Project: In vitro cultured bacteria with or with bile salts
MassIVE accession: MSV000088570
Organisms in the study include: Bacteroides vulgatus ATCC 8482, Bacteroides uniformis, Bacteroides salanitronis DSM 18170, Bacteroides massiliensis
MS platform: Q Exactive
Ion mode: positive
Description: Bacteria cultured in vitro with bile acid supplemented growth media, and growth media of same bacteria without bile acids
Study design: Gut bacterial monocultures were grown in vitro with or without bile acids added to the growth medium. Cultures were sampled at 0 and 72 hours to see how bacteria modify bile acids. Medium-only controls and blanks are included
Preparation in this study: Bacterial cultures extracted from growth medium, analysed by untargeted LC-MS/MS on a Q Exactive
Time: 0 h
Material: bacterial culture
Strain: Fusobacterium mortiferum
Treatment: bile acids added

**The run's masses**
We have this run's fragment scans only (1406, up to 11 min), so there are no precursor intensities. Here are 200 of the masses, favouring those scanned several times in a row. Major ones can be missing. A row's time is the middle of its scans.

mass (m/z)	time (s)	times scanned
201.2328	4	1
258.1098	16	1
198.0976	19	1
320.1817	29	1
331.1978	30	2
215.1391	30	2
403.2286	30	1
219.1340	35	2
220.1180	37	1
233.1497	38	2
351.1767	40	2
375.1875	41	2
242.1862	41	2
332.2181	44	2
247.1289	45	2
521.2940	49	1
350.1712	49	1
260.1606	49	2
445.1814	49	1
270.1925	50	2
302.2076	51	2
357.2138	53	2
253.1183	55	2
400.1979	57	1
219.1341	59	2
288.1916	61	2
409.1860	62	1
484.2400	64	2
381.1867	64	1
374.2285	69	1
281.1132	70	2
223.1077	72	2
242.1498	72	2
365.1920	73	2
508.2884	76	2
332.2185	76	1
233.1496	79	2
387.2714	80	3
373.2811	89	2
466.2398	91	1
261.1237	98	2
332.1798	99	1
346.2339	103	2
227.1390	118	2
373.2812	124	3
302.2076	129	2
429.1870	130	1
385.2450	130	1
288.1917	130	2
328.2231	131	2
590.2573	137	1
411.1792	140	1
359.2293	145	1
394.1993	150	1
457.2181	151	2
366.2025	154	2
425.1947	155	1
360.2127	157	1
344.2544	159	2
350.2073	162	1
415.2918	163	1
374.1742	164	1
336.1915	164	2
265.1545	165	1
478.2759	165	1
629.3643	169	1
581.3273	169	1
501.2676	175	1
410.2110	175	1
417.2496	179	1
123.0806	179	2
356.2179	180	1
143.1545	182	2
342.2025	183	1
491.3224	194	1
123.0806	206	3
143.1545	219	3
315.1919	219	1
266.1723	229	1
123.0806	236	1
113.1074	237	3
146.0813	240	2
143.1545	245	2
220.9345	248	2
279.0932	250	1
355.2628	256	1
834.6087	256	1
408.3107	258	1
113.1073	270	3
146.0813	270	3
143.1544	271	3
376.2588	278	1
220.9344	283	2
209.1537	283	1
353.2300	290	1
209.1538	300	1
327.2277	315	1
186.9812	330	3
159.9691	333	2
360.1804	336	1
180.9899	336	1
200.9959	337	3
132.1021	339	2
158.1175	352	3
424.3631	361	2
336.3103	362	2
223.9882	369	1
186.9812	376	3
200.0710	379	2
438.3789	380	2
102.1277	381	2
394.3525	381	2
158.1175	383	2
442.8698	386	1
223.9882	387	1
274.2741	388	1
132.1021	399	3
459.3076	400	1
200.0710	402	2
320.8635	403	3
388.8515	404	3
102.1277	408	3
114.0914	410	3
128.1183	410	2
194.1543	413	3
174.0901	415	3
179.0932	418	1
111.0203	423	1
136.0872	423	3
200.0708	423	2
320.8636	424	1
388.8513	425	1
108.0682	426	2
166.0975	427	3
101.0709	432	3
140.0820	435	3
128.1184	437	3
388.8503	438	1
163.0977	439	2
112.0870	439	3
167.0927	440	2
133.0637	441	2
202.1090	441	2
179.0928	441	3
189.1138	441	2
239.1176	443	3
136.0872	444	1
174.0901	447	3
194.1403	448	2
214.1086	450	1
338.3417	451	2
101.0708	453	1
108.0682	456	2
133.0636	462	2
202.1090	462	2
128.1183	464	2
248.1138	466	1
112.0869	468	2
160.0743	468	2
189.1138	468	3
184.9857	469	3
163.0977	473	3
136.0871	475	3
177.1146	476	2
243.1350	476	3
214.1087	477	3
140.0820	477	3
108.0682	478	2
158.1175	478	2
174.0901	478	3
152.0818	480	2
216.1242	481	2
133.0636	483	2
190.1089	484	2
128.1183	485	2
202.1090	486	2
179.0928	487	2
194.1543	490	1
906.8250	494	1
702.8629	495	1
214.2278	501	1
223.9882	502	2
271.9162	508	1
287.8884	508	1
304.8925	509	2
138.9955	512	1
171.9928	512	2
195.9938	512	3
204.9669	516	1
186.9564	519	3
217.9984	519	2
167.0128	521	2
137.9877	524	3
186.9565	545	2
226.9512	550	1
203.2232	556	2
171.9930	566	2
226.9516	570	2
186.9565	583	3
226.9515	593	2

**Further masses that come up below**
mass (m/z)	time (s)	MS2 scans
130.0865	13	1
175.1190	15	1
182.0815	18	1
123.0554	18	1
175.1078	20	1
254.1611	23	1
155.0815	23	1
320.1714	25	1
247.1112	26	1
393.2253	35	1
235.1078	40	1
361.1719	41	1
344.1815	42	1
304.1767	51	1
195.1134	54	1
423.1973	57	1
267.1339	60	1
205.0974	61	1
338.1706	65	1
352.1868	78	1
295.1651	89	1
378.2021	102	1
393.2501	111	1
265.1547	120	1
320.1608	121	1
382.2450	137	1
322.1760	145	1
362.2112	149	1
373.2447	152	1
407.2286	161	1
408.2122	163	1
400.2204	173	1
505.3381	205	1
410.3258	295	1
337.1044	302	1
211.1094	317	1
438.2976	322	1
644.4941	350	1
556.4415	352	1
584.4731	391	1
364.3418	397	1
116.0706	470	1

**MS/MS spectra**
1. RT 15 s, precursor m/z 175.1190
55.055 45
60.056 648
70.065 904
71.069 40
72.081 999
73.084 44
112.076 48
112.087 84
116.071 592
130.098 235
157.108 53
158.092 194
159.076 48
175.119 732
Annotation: [M+H]+ of Arginine (C6H14N4O2); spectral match. N=C(N)NCCCC(N)C(=O)O.
Peak formulas, by exact mass: 70.065: C4H8N+; 72.081: C4H10N+; 112.087: C5H10N3+ (CH5NO2 lost); 116.071: C5H10NO2+ (piece *CCCC(N)C(=O)O); 130.098: C5H12N3O+ (CH3NO lost); 157.108: C6H13N4O+ (H2O lost); 158.092: C6H12N3O2+ (NH3 lost); 175.119: C6H15N4O2+ precursor

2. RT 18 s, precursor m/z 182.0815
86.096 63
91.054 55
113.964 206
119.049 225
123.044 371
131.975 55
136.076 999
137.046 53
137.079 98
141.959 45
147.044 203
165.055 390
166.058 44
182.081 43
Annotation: C9H11NO3, seen as [M+H]+. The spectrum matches Tyrosine, NC(Cc1ccc(O)cc1)C(=O)O (MSI level 2).
Peak formulas, by exact mass: 91.054: C7H7+ (C2H5NO3 lost); 119.049: C8H7O+ (CH5NO2 lost); 123.044: C7H7O2+ (C2H5NO lost); 136.076: C8H10NO+ (CH2O2 lost); 147.044: C9H7O2+ (H2O + NH3 lost); 165.055: C9H9O3+ (NH3 lost); 182.081: C9H12NO3+ precursor

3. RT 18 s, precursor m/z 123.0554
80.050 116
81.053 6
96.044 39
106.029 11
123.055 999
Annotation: [M+H]+ of C6H6N2O, probably Nicotinamide, NC(=O)c1cccnc1. (p = 0.88).
Peak formulas, by exact mass: 80.050: C5H6N+ (HNCO lost); 96.044: C5H6NO+ (HCN lost); 106.029: C6H4NO+ (NH3 lost); 123.055: C6H7N2O+ precursor
Possible structures for C6H6N2O [M+H]+ (probability): Nicotinamide, NC(=O)c1cccnc1, p=88%; something else, p=12%

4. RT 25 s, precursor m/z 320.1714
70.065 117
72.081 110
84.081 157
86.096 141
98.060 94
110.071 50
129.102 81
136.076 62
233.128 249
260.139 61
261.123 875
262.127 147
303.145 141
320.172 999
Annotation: Tentatively N=C(N)NCCCC1NC(=O)C(Cc2ccc(O)cc2)NC1=O or a related isomer (C15H21N5O3, [M+H]+). (p = 0.61).
Peak formulas, by exact mass: 70.065: C4H8N+; 72.081: C4H10N+; 84.081: C5H10N+; 86.096: C5H12N+; 98.060: C5H8NO+; 110.071: C5H8N3+; 129.102: C6H13N2O+; 136.076: C8H10NO+; 233.128: C13H17N2O2+ (C2H5N3O lost); 260.139: C14H18N3O2+ (CH4N2O lost); 261.123: C14H17N2O3+ (CH5N3 lost); 303.145: C15H19N4O3+ (NH3 lost); 320.172: C15H22N5O3+ precursor

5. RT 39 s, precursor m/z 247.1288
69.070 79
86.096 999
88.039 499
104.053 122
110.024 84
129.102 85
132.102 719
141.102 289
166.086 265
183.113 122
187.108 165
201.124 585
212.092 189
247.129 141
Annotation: C10H18N2O5, seen as [M+H]+. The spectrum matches aspartylleucine, CC(C)CC(NC(=O)C(N)CC(=O)O)C(=O)O (MSI level 2). Stereochemistry is not determined.
Peak formulas, by exact mass: 69.070: C5H9+; 86.096: C5H12N+; 88.039: C3H6NO2+; 110.024: C5H4NO2+; 129.102: C6H13N2O+; 132.102: C6H14NO2+; 141.102: C7H13N2O+; 166.086: C9H12NO2+; 183.113: C9H15N2O2+ (CH2O2 + H2O lost); 187.108: C8H15N2O3+ (C2H4O2 lost); 201.124: C9H17N2O3+ (CH2O2 lost); 212.092: C10H14NO4+ (H2O + NH3 lost); 247.129: C10H19N2O5+ precursor

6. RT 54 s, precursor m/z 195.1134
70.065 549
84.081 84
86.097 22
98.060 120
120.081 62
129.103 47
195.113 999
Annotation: Tentatively O=C1C2CCCN2C(=O)C2CCCN12 or a related isomer (C10H14N2O2, [M+H]+). (p = 0.63).
Peak formulas, by exact mass: 70.065: C4H8N+; 84.081: C5H10N+; 86.097: C5H12N+; 98.060: C5H8NO+ (C5H7NO lost); 120.081: C8H10N+ (C2H5NO2 lost); 129.103: C6H13N2O+ (C4H2O lost); 195.113: C10H15N2O2+ precursor

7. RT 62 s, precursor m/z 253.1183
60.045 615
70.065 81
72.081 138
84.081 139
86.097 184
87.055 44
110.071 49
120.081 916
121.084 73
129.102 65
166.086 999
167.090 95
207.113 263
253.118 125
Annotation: Neutral formula C12H16N2O4 ([M+H]+); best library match Ser-phe, SMILES OCC(N)C(=O)NC(Cc1ccccc1)C(=O)O.
Peak formulas, by exact mass: 60.045: C2H6NO+; 70.065: C4H8N+; 72.081: C4H10N+; 84.081: C5H10N+; 86.097: C5H12N+; 87.055: C3H7N2O+; 120.081: C8H10N+ phenylalanine immonium; 129.102: C6H13N2O+; 166.086: C9H12NO2+ (piece *NC(Cc1ccccc1)C(=O)O); 207.113: C11H15N2O2+ (CH2O2 lost); 253.118: C12H17N2O4+ precursor

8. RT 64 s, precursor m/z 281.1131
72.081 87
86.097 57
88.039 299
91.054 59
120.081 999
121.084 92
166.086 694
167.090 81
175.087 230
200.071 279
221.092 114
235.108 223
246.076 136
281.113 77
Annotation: C13H16N2O5, seen as [M+H]+. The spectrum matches Asp-Phe, NC(CC(=O)O)C(=O)NC(Cc1ccccc1)C(=O)O (MSI level 2).
Peak formulas, by exact mass: 88.039: C3H6NO2+; 91.054: C7H7+ benzyl/tropylium; 120.081: C8H10N+ phenylalanine immonium; 166.086: C9H12NO2+ (piece *NC(Cc1ccccc1)C(=O)O); 175.087: C10H11N2O+; 200.071: C12H10NO2+; 221.092: C11H13N2O3+ (piece *C(N)C(=O)NC(Cc1ccccc1)C(=O)O); 235.108: C12H15N2O3+ (CH2O2 lost); 246.076: C13H12NO4+ (H2O + NH3 lost); 281.113: C13H17N2O5+ precursor

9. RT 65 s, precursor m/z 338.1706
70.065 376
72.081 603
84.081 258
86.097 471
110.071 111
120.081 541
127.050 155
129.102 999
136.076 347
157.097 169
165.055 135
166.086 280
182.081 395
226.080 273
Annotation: Tentatively Val-Gly-Tyr, CC(C)C(N)C(=O)NCC(=O)NC(Cc1ccc(O)cc1)C(=O)O or a related isomer (C16H23N3O5, [M+H]+). (p = 0.52).
Peak formulas, by exact mass: 70.065: C4H8N+; 72.081: C4H10N+; 84.081: C5H10N+; 86.097: C5H12N+; 110.071: C5H8N3+; 120.081: C8H10N+; 127.050: C5H7N2O2+; 129.102: C6H13N2O+; 136.076: C8H10NO+; 157.097: C7H13N2O2+; 165.055: C9H9O3+; 166.086: C9H12NO2+; 182.081: C9H12NO3+
Possible structures for C16H23N3O5 [M+H]+ (probability): Val-Gly-Tyr, CC(C)C(N)C(=O)NCC(=O)NC(Cc1ccc(O)cc1)C(=O)O, p=34%; Gly-Val-Tyr, CC(C)C(NC(=O)CN)C(=O)NC(Cc1ccc(O)cc1)C(=O)O, p=8%; something else, p=58%

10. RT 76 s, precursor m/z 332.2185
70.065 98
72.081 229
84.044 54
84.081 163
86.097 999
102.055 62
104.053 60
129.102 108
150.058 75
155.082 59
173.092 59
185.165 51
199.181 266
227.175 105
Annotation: Tentatively Leu-Ser-Ile, CCC(C)C(NC(=O)C(CO)NC(=O)C(N)CC(C)C)C(=O)O or a related isomer (C15H29N3O5, [M+H]+). (p = 0.52).
Peak formulas, by exact mass: 70.065: C4H8N+; 72.081: C4H10N+; 84.044: C4H6NO+; 84.081: C5H10N+; 86.097: C5H12N+; 102.055: C4H8NO2+; 129.102: C6H13N2O+; 155.082: C7H11N2O2+; 173.092: C7H13N2O3+; 185.165: C10H21N2O+; 199.181: C11H23N2O+; 227.175: C12H23N2O2+

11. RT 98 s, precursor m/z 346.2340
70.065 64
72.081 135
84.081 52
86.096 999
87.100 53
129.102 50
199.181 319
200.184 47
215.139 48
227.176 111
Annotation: Tentatively Leu-Leu-Thr, CC(C)CC(N)C(=O)NC(CC(C)C)C(=O)NC(C(=O)O)C(C)O or a related isomer (C16H31N3O5, [M+H]+). (p = 0.51).
Peak formulas, by exact mass: 70.065: C4H8N+; 72.081: C4H10N+; 84.081: C5H10N+; 86.096: C5H12N+; 129.102: C6H13N2O+; 199.181: C11H23N2O+; 215.139: C10H19N2O3+; 227.176: C12H23N2O2+

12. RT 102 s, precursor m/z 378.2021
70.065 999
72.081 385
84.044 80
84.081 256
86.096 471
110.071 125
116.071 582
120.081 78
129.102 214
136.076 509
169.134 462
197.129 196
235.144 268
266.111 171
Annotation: Tentatively Val-Tyr-Pro, CC(C)C(N)C(=O)NC(Cc1ccc(O)cc1)C(=O)N1CCCC1C(=O)O or a related isomer (C19H27N3O5, [M+H]+). (p = 0.52). Likely class: Carboxylic acids and derivatives.
Peak formulas, by exact mass: 70.065: C4H8N+; 72.081: C4H10N+; 84.044: C4H6NO+; 84.081: C5H10N+; 86.096: C5H12N+; 110.071: C5H8N3+; 116.071: C5H10NO2+; 120.081: C8H10N+; 129.102: C6H13N2O+; 136.076: C8H10NO+; 169.134: C9H17N2O+; 197.129: C10H17N2O2+; 235.144: C13H19N2O2+
Possible structures for C19H27N3O5 [M+H]+ (probability): Val-Tyr-Pro, CC(C)C(N)C(=O)NC(Cc1ccc(O)cc1)C(=O)N1CCCC1C(=O)O, p=25%; Tyr-Val-Pro, CC(C)C(NC(=O)C(N)Cc1ccc(O)cc1)C(=O)N1CCCC1C(=O)O, p=21%; something else, p=54%

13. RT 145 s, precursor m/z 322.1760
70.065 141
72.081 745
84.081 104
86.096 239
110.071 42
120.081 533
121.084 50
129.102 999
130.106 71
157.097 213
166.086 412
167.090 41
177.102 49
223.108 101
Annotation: Tentatively Val-Gly-Phe, CC(C)C(N)C(=O)NCC(=O)NC(Cc1ccccc1)C(=O)O or a related isomer (C16H23N3O4, [M+H]+). (p = 0.67).
Peak formulas, by exact mass: 70.065: C4H8N+; 72.081: C4H10N+; 84.081: C5H10N+; 86.096: C5H12N+; 110.071: C5H8N3+; 120.081: C8H10N+; 129.102: C6H13N2O+; 157.097: C7H13N2O2+; 166.086: C9H12NO2+; 177.102: C10H13N2O+; 223.108: C11H15N2O3+ (C5H9NO lost)

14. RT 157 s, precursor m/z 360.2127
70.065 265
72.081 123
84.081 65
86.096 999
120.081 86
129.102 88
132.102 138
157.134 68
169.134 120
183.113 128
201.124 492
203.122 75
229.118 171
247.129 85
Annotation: Tentatively Leu-Asp-Ile, CCC(C)C(NC(=O)C(CC(=O)O)NC(=O)C(N)CC(C)C)C(=O)O or a related isomer (C16H29N3O6, [M+H]+). (p = 0.51).
Peak formulas, by exact mass: 70.065: C4H8N+; 72.081: C4H10N+; 84.081: C5H10N+; 86.096: C5H12N+; 120.081: C8H10N+; 129.102: C6H13N2O+; 132.102: C6H14NO2+; 157.134: C8H17N2O+; 169.134: C9H17N2O+; 183.113: C9H15N2O2+; 201.124: C9H17N2O3+; 229.118: C10H17N2O4+; 247.129: C10H19N2O5+

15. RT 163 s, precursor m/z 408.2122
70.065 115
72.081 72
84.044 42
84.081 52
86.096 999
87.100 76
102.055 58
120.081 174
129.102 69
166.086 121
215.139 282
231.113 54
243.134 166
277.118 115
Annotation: Tentatively Ile-Glu-Phe, CCC(C)C(N)C(=O)NC(CCC(=O)O)C(=O)NC(Cc1ccccc1)C(=O)O or a related isomer (C20H29N3O6, [M+H]+). (p = 0.52).
Peak formulas, by exact mass: 70.065: C4H8N+; 72.081: C4H10N+; 84.044: C4H6NO+; 84.081: C5H10N+; 86.096: C5H12N+; 102.055: C4H8NO2+; 120.081: C8H10N+; 129.102: C6H13N2O+; 166.086: C9H12NO2+; 215.139: C10H19N2O3+; 231.113: C13H15N2O2+; 243.134: C11H19N2O4+; 277.118: C14H17N2O4+
Possible structures for C20H29N3O6 [M+H]+ (probability): Ile-Glu-Phe, CCC(C)C(N)C(=O)NC(CCC(=O)O)C(=O)NC(Cc1ccccc1)C(=O)O, p=34%; Leu-Glu-Phe, CC(C)CC(N)C(=O)NC(CCC(=O)O)C(=O)NC(Cc1ccccc1)C(=O)O, p=9%; Glu-Ile-Phe, CCC(C)C(NC(=O)C(N)CCC(=O)O)C(=O)NC(Cc1ccccc1)C(=O)O, p=4%; something else, p=53%

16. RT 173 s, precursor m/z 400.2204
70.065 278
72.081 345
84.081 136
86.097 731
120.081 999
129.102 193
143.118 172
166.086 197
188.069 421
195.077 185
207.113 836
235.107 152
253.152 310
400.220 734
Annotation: Tentatively Ile-Val-Phe, CCC(C)C(N)C(=O)NC(C(=O)NC(Cc1ccccc1)C(=O)O)C(C)C or a related isomer (C20H31N3O4, [M+Na]+). (p = 0.51).
Peak formulas, by exact mass: 70.065: C4H8N+; 72.081: C4H10N+; 84.081: C5H10N+; 86.097: C5H12N+; 120.081: C8H10N+; 129.102: C6H13N2O+; 143.118: C7H15N2O+; 166.086: C9H12NO2+; 188.069: C9H11NNaO2+; 195.077: C9H11N2O3+; 207.113: C11H15N2O2+; 235.107: C12H15N2O3+; 253.152: C11H22N2NaO3+; 400.220: C20H31N3NaO4+ precursor

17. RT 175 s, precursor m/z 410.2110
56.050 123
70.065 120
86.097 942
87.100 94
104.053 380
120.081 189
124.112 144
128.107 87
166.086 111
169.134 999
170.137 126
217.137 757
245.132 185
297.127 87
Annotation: Tentatively Ile-Met-Phe, CCC(C)C(N)C(=O)NC(CCSC)C(=O)NC(Cc1ccccc1)C(=O)O or a related isomer (C20H31N3O4S, [M+H]+). (p = 0.52). Likely class: Polypeptides.
Peak formulas, by exact mass: 56.050: C3H6N+; 70.065: C4H8N+; 86.097: C5H12N+; 104.053: C4H10NS+; 120.081: C8H10N+; 124.112: C8H14N+; 128.107: C7H14NO+; 166.086: C9H12NO2+; 169.134: C9H17N2O+; 217.137: C10H21N2OS+; 297.127: C14H21N2O3S+
Possible structures for C20H31N3O4S [M+H]+ (probability): Ile-Met-Phe, CCC(C)C(N)C(=O)NC(CCSC)C(=O)NC(Cc1ccccc1)C(=O)O, p=13%; Leu-Met-Phe, CSCCC(NC(=O)C(N)CC(C)C)C(=O)NC(Cc1ccccc1)C(=O)O, p=7%; something else, p=80%

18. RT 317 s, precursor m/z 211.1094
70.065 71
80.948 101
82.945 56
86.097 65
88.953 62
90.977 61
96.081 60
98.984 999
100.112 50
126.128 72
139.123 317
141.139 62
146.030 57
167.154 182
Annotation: Tentatively Di-n-butyl phosphate, CCCCOP(=O)(O)OCCCC or a related isomer (C8H19O4P, [M+H]+). (p = 0.67).
Peak formulas, by exact mass: 98.984: H4O4P+
Possible structures for C8H19O4P [M+H]+ (probability): Di-n-butyl phosphate, CCCCOP(=O)(O)OCCCC, p=41%; 2-Ethylhexyl dihydrogen phosphate, CCCCC(CC)COP(=O)(O)O, p=8%; Octyl dihydrogen phosphate, CCCCCCCCOP(=O)(O)O, p=6%; something else, p=45%

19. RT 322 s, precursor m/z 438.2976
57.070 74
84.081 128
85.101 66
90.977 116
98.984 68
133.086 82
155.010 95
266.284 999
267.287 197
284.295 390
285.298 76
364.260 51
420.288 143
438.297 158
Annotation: Level 3: C21H44NO6P | [M+H]+ | LPE O-16:1 or isomer.
Peak formulas, by exact mass: 84.081: C5H10N+; 85.101: C6H13+; 98.984: H4O4P+; 155.010: C3H8O5P+; 266.284: C18H36N+; 284.295: C18H38NO+; 364.260: C18H39NO4P+ (C3H6O2 lost); 420.288: C21H43NO5P+ (H2O lost); 438.297: C21H45NO6P+ precursor

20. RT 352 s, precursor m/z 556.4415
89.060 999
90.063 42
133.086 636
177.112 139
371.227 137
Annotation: Likely Octaethylene glycol monododecyl ether, CCCCCCCCCCCCOCCOCCOCCOCCOCCOCCOCCOCCO or a close isomer (C28H58O9, [M+NH4]+). (p = 0.73). Likely class: Organooxygen compounds.
Peak formulas, by exact mass: 89.060: C4H9O2+; 133.086: C6H13O3+; 177.112: C8H17O4+; 371.227: C16H35O9+

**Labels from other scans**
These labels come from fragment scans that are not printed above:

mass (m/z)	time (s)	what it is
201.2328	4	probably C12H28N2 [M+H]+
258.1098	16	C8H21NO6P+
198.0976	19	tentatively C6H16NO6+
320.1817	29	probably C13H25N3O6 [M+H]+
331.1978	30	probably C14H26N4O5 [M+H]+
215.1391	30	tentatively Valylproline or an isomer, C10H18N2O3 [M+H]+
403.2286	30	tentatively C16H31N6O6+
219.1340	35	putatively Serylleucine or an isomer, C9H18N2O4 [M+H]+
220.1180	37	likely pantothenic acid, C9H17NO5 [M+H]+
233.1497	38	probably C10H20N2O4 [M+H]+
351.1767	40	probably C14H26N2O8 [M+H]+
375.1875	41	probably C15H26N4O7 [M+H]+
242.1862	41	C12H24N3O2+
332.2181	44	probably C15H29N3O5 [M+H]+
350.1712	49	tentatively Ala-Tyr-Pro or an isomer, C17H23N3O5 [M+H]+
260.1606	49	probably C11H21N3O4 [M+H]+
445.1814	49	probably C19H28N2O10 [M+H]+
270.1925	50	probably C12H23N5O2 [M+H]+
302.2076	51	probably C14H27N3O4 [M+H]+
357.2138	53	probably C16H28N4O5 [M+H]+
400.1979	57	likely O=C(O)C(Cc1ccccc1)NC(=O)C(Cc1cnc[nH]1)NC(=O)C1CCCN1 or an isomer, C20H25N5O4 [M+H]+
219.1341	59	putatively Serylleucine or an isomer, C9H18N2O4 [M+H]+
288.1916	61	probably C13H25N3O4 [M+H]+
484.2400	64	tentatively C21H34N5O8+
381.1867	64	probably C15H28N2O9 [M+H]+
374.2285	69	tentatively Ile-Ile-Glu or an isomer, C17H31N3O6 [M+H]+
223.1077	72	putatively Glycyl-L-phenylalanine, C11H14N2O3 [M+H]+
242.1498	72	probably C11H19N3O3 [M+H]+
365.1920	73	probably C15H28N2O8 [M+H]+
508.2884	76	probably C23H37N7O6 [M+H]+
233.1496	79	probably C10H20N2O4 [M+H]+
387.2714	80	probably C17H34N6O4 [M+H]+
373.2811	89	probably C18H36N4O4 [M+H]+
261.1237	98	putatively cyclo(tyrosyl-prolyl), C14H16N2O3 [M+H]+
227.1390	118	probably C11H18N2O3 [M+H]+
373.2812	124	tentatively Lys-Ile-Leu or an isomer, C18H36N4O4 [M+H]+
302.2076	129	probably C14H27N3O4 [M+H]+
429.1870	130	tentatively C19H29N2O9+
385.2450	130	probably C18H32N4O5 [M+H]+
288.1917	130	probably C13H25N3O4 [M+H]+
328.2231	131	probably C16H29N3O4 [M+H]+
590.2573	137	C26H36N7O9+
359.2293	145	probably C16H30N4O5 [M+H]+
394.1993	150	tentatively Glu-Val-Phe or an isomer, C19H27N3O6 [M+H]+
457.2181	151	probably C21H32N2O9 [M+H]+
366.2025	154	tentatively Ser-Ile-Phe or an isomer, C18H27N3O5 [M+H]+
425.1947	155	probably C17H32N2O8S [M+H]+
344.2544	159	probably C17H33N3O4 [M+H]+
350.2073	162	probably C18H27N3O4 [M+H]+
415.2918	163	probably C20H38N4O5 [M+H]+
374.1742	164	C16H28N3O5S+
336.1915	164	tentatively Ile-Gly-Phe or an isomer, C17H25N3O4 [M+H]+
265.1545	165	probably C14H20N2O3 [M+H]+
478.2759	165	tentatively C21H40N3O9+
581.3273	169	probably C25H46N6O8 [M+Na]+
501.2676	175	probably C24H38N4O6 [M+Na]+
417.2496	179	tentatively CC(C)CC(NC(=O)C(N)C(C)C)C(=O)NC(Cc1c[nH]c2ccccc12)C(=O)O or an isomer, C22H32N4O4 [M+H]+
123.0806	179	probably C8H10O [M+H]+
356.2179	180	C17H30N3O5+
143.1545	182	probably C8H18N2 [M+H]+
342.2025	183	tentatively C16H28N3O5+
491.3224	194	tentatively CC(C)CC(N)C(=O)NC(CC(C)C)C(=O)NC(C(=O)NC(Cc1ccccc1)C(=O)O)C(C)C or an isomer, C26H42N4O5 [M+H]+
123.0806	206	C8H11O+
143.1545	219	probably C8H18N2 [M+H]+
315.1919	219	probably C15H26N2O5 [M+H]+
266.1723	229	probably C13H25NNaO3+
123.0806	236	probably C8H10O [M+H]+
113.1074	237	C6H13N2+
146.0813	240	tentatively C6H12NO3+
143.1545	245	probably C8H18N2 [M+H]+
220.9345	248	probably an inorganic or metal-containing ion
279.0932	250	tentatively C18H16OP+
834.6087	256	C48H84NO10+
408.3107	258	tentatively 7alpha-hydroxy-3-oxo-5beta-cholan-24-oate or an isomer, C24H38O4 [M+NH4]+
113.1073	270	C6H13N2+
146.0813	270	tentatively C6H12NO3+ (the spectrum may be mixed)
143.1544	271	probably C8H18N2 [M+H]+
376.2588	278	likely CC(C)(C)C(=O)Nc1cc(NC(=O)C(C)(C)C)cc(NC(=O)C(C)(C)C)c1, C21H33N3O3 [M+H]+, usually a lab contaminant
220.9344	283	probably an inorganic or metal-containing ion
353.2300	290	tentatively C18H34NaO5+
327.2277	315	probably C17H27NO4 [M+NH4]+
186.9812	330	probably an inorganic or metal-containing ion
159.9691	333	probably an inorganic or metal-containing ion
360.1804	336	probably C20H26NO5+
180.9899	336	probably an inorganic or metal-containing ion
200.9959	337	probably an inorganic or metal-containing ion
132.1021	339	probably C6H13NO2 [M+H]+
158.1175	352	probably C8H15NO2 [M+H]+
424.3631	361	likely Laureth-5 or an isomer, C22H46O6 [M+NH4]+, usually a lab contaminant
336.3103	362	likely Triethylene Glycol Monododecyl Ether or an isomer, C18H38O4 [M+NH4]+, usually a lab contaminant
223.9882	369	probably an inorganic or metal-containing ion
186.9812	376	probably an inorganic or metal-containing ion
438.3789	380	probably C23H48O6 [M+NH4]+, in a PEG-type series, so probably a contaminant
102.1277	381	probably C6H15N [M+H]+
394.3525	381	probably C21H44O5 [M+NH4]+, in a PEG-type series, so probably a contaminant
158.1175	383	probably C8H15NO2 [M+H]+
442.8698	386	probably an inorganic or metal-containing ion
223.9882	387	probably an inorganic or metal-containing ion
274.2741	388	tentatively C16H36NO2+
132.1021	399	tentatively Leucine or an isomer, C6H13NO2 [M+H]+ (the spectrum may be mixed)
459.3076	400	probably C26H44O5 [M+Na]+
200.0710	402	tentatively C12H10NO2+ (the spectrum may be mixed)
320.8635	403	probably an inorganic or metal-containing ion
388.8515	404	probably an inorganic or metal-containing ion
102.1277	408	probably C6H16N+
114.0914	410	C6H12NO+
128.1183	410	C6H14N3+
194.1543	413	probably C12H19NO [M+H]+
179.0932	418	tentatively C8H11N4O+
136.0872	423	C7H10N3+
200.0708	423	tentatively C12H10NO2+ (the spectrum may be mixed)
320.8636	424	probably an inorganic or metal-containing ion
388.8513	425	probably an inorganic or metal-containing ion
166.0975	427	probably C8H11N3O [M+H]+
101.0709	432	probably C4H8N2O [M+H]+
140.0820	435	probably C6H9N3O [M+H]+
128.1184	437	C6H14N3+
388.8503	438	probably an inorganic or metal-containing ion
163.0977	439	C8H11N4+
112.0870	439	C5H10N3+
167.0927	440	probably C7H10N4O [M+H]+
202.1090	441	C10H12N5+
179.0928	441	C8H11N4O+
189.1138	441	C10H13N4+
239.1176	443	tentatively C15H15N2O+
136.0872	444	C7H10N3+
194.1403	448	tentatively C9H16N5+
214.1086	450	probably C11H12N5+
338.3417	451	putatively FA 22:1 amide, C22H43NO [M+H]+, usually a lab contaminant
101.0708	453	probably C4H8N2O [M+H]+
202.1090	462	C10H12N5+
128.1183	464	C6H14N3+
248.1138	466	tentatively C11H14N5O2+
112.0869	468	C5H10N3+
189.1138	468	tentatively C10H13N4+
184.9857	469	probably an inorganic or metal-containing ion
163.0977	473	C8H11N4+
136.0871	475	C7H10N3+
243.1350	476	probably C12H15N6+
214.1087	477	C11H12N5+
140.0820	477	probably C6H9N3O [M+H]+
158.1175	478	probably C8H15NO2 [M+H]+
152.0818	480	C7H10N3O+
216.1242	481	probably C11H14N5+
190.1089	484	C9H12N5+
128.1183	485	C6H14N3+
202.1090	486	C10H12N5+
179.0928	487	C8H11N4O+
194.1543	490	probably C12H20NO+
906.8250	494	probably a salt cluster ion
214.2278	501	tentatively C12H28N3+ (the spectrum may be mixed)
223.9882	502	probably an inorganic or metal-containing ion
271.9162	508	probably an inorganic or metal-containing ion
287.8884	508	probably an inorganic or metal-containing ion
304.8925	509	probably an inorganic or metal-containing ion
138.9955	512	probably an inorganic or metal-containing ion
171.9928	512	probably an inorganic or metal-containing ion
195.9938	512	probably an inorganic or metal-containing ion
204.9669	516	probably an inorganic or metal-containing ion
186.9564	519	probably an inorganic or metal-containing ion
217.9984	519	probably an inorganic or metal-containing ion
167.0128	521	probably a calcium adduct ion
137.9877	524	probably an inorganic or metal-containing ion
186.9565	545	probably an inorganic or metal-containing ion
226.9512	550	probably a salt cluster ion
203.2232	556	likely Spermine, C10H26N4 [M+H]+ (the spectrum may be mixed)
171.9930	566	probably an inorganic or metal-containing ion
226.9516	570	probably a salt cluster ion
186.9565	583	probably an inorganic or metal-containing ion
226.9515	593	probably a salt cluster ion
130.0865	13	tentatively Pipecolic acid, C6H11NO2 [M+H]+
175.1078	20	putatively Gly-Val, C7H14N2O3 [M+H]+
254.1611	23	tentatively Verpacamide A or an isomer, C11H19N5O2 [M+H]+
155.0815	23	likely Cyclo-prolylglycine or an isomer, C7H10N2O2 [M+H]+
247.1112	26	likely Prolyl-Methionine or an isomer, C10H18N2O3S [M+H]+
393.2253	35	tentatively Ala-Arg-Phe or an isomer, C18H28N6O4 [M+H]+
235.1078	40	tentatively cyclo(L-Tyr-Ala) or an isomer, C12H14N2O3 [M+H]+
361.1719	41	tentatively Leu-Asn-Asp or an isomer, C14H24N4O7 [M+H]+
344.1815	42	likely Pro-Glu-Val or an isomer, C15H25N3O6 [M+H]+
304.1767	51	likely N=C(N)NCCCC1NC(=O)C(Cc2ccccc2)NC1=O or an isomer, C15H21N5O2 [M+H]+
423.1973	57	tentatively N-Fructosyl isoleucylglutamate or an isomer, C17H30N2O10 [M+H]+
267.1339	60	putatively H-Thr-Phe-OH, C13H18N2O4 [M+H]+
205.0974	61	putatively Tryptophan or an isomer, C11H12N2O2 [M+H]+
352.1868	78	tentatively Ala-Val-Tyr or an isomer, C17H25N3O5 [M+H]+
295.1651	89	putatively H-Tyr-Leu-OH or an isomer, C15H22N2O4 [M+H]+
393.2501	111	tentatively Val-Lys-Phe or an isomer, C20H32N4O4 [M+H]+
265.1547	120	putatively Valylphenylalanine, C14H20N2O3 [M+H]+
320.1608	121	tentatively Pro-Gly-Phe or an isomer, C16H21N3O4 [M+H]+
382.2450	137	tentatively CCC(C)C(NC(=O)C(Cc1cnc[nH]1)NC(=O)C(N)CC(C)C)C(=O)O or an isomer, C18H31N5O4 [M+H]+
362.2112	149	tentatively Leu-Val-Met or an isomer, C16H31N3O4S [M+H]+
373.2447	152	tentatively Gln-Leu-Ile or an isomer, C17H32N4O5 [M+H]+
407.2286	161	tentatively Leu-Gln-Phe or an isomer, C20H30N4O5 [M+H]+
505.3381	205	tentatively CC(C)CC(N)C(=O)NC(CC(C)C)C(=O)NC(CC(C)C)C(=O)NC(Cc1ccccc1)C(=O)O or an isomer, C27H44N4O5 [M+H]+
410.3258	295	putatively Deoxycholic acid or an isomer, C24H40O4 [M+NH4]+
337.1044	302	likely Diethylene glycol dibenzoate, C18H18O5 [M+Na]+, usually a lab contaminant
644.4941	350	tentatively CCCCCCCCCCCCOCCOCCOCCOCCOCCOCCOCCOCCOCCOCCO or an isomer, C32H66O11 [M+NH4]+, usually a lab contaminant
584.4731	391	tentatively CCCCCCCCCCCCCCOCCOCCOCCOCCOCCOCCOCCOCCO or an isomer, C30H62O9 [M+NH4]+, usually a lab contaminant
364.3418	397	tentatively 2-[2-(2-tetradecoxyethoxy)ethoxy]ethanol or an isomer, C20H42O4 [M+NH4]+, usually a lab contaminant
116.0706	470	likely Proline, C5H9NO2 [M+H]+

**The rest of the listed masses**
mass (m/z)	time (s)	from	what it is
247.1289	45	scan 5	putatively aspartylleucine or an isomer, C10H18N2O5 [M+H]+
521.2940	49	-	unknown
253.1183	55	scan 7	putatively Ser-phe, C12H16N2O4 [M+H]+
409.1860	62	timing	probably [2M+H]+ of the molecule that gives 205.0974 (putatively Tryptophan or an isomer)
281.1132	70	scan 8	putatively Asp-Phe, C13H16N2O5 [M+H]+
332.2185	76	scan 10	tentatively Leu-Ser-Ile or an isomer, C15H29N3O5 [M+H]+
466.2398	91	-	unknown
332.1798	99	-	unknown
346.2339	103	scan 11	tentatively Leu-Leu-Thr or an isomer, C16H31N3O5 [M+H]+
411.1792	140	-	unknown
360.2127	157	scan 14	tentatively Leu-Asp-Ile or an isomer, C16H29N3O6 [M+H]+
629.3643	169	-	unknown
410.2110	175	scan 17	tentatively Ile-Met-Phe or an isomer, C20H31N3O4S [M+H]+
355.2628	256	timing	probably [M+H-2H2O]+ of the molecule that gives 408.3107 (tentatively 7alpha-hydroxy-3-oxo-5beta-cholan-24-oate or an isomer)
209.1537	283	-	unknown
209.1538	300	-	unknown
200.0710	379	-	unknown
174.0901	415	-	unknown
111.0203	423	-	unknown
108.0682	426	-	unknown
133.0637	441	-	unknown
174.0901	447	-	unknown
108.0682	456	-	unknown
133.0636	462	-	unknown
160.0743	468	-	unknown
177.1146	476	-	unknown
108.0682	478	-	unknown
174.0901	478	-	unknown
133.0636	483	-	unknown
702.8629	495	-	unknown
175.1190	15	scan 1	putatively Arginine, C6H14N4O2 [M+H]+
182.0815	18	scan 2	putatively Tyrosine, C9H11NO3 [M+H]+
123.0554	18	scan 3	likely Nicotinamide, C6H6N2O [M+H]+
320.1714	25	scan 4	tentatively N=C(N)NCCCC1NC(=O)C(Cc2ccc(O)cc2)NC1=O or an isomer, C15H21N5O3 [M+H]+
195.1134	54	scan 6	tentatively O=C1C2CCCN2C(=O)C2CCCN12 or an isomer, C10H14N2O2 [M+H]+
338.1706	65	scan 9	tentatively Val-Gly-Tyr or an isomer, C16H23N3O5 [M+H]+
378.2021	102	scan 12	tentatively Val-Tyr-Pro or an isomer, C19H27N3O5 [M+H]+
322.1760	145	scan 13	tentatively Val-Gly-Phe or an isomer, C16H23N3O4 [M+H]+
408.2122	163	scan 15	tentatively Ile-Glu-Phe or an isomer, C20H29N3O6 [M+H]+
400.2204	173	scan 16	tentatively Ile-Val-Phe or an isomer, C20H31N3O4 [M+Na]+
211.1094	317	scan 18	tentatively Di-n-butyl phosphate or an isomer, C8H19O4P [M+H]+, usually a lab contaminant
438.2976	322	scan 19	tentatively LPE O-16:1 or an isomer, C21H44NO6P [M+H]+
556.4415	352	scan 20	likely Octaethylene glycol monododecyl ether or an isomer, C28H58O9 [M+NH4]+, usually a lab contaminant

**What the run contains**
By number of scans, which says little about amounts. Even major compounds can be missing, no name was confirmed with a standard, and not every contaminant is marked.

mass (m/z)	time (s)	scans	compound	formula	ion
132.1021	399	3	tentatively Leucine or an isomer (the spectrum may be mixed)	C6H13NO2	[M+H]+
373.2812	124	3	tentatively Lys-Ile-Leu or an isomer	C18H36N4O4	[M+H]+
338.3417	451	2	putatively FA 22:1 amide, usually a lab contaminant	C22H43NO	[M+H]+
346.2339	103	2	tentatively Leu-Leu-Thr or an isomer	C16H31N3O5	[M+H]+
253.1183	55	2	putatively Ser-phe	C12H16N2O4	[M+H]+
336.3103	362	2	likely Triethylene Glycol Monododecyl Ether or an isomer, usually a lab contaminant	C18H38O4	[M+NH4]+
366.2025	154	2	tentatively Ser-Ile-Phe or an isomer	C18H27N3O5	[M+H]+
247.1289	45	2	putatively aspartylleucine or an isomer	C10H18N2O5	[M+H]+
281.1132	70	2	putatively Asp-Phe	C13H16N2O5	[M+H]+
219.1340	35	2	putatively Serylleucine or an isomer	C9H18N2O4	[M+H]+
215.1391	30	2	tentatively Valylproline or an isomer	C10H18N2O3	[M+H]+
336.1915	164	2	tentatively Ile-Gly-Phe or an isomer	C17H25N3O4	[M+H]+
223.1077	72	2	putatively Glycyl-L-phenylalanine	C11H14N2O3	[M+H]+
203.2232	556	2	likely Spermine (the spectrum may be mixed)	C10H26N4	[M+H]+
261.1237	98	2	putatively cyclo(tyrosyl-prolyl)	C14H16N2O3	[M+H]+
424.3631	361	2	likely Laureth-5 or an isomer, usually a lab contaminant	C22H46O6	[M+NH4]+
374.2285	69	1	tentatively Ile-Ile-Glu or an isomer	C17H31N3O6	[M+H]+
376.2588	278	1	likely CC(C)(C)C(=O)Nc1cc(NC(=O)C(C)(C)C)cc(NC(=O)C(C)(C)C)c1, usually a lab contaminant	C21H33N3O3	[M+H]+
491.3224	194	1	tentatively CC(C)CC(N)C(=O)NC(CC(C)C)C(=O)NC(C(=O)NC(Cc1ccccc1)C(=O)O)C(C)C or an isomer	C26H42N4O5	[M+H]+
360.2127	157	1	tentatively Leu-Asp-Ile or an isomer	C16H29N3O6	[M+H]+
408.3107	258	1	tentatively 7alpha-hydroxy-3-oxo-5beta-cholan-24-oate or an isomer	C24H38O4	[M+NH4]+
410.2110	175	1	tentatively Ile-Met-Phe or an isomer	C20H31N3O4S	[M+H]+
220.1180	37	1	likely pantothenic acid	C9H17NO5	[M+H]+
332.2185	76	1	tentatively Leu-Ser-Ile or an isomer	C15H29N3O5	[M+H]+
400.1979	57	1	likely O=C(O)C(Cc1ccccc1)NC(=O)C(Cc1cnc[nH]1)NC(=O)C1CCCN1 or an isomer	C20H25N5O4	[M+H]+
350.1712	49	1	tentatively Ala-Tyr-Pro or an isomer	C17H23N3O5	[M+H]+
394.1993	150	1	tentatively Glu-Val-Phe or an isomer	C19H27N3O6	[M+H]+
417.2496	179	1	tentatively CC(C)CC(NC(=O)C(N)C(C)C)C(=O)NC(Cc1c[nH]c2ccccc12)C(=O)O or an isomer	C22H32N4O4	[M+H]+
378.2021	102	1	tentatively Val-Tyr-Pro or an isomer	C19H27N3O5	[M+H]+
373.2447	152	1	tentatively Gln-Leu-Ile or an isomer	C17H32N4O5	[M+H]+
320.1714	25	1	tentatively N=C(N)NCCCC1NC(=O)C(Cc2ccc(O)cc2)NC1=O or an isomer	C15H21N5O3	[M+H]+
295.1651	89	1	putatively H-Tyr-Leu-OH or an isomer	C15H22N2O4	[M+H]+
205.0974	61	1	putatively Tryptophan or an isomer	C11H12N2O2	[M+H]+
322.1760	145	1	tentatively Val-Gly-Phe or an isomer	C16H23N3O4	[M+H]+
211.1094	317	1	tentatively Di-n-butyl phosphate or an isomer, usually a lab contaminant	C8H19O4P	[M+H]+
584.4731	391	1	tentatively CCCCCCCCCCCCCCOCCOCCOCCOCCOCCOCCOCCOCCO or an isomer, usually a lab contaminant	C30H62O9	[M+NH4]+
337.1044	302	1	likely Diethylene glycol dibenzoate, usually a lab contaminant	C18H18O5	[M+Na]+
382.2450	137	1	tentatively CCC(C)C(NC(=O)C(Cc1cnc[nH]1)NC(=O)C(N)CC(C)C)C(=O)O or an isomer	C18H31N5O4	[M+H]+
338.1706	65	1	tentatively Val-Gly-Tyr or an isomer	C16H23N3O5	[M+H]+
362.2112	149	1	tentatively Leu-Val-Met or an isomer	C16H31N3O4S	[M+H]+
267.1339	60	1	putatively H-Thr-Phe-OH	C13H18N2O4	[M+H]+
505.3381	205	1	tentatively CC(C)CC(N)C(=O)NC(CC(C)C)C(=O)NC(CC(C)C)C(=O)NC(Cc1ccccc1)C(=O)O or an isomer	C27H44N4O5	[M+H]+
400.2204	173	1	tentatively Ile-Val-Phe or an isomer	C20H31N3O4	[M+Na]+
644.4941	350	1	tentatively CCCCCCCCCCCCOCCOCCOCCOCCOCCOCCOCCOCCOCCOCCO or an isomer, usually a lab contaminant	C32H66O11	[M+NH4]+
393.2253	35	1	tentatively Ala-Arg-Phe or an isomer	C18H28N6O4	[M+H]+
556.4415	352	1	likely Octaethylene glycol monododecyl ether or an isomer, usually a lab contaminant	C28H58O9	[M+NH4]+
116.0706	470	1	likely Proline	C5H9NO2	[M+H]+
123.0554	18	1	likely Nicotinamide	C6H6N2O	[M+H]+
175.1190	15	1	putatively Arginine	C6H14N4O2	[M+H]+
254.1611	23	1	tentatively Verpacamide A or an isomer	C11H19N5O2	[M+H]+
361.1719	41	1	tentatively Leu-Asn-Asp or an isomer	C14H24N4O7	[M+H]+
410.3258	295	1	putatively Deoxycholic acid or an isomer	C24H40O4	[M+NH4]+
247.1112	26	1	likely Prolyl-Methionine or an isomer	C10H18N2O3S	[M+H]+
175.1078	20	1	putatively Gly-Val	C7H14N2O3	[M+H]+
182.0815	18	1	putatively Tyrosine	C9H11NO3	[M+H]+
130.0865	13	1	tentatively Pipecolic acid	C6H11NO2	[M+H]+
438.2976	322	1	tentatively LPE O-16:1 or an isomer	C21H44NO6P	[M+H]+
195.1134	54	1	tentatively O=C1C2CCCN2C(=O)C2CCCN12 or an isomer	C10H14N2O2	[M+H]+
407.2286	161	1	tentatively Leu-Gln-Phe or an isomer	C20H30N4O5	[M+H]+
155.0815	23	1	likely Cyclo-prolylglycine or an isomer	C7H10N2O2	[M+H]+
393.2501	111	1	tentatively Val-Lys-Phe or an isomer	C20H32N4O4	[M+H]+
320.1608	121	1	tentatively Pro-Gly-Phe or an isomer	C16H21N3O4	[M+H]+
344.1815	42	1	likely Pro-Glu-Val or an isomer	C15H25N3O6	[M+H]+
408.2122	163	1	tentatively Ile-Glu-Phe or an isomer	C20H29N3O6	[M+H]+
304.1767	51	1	likely N=C(N)NCCCC1NC(=O)C(Cc2ccccc2)NC1=O or an isomer	C15H21N5O2	[M+H]+
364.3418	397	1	tentatively 2-[2-(2-tetradecoxyethoxy)ethoxy]ethanol or an isomer, usually a lab contaminant	C20H42O4	[M+NH4]+
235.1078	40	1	tentatively cyclo(L-Tyr-Ala) or an isomer	C12H14N2O3	[M+H]+
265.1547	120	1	putatively Valylphenylalanine	C14H20N2O3	[M+H]+
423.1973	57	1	tentatively N-Fructosyl isoleucylglutamate or an isomer	C17H30N2O10	[M+H]+
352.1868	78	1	tentatively Ala-Val-Tyr or an isomer	C17H25N3O5	[M+H]+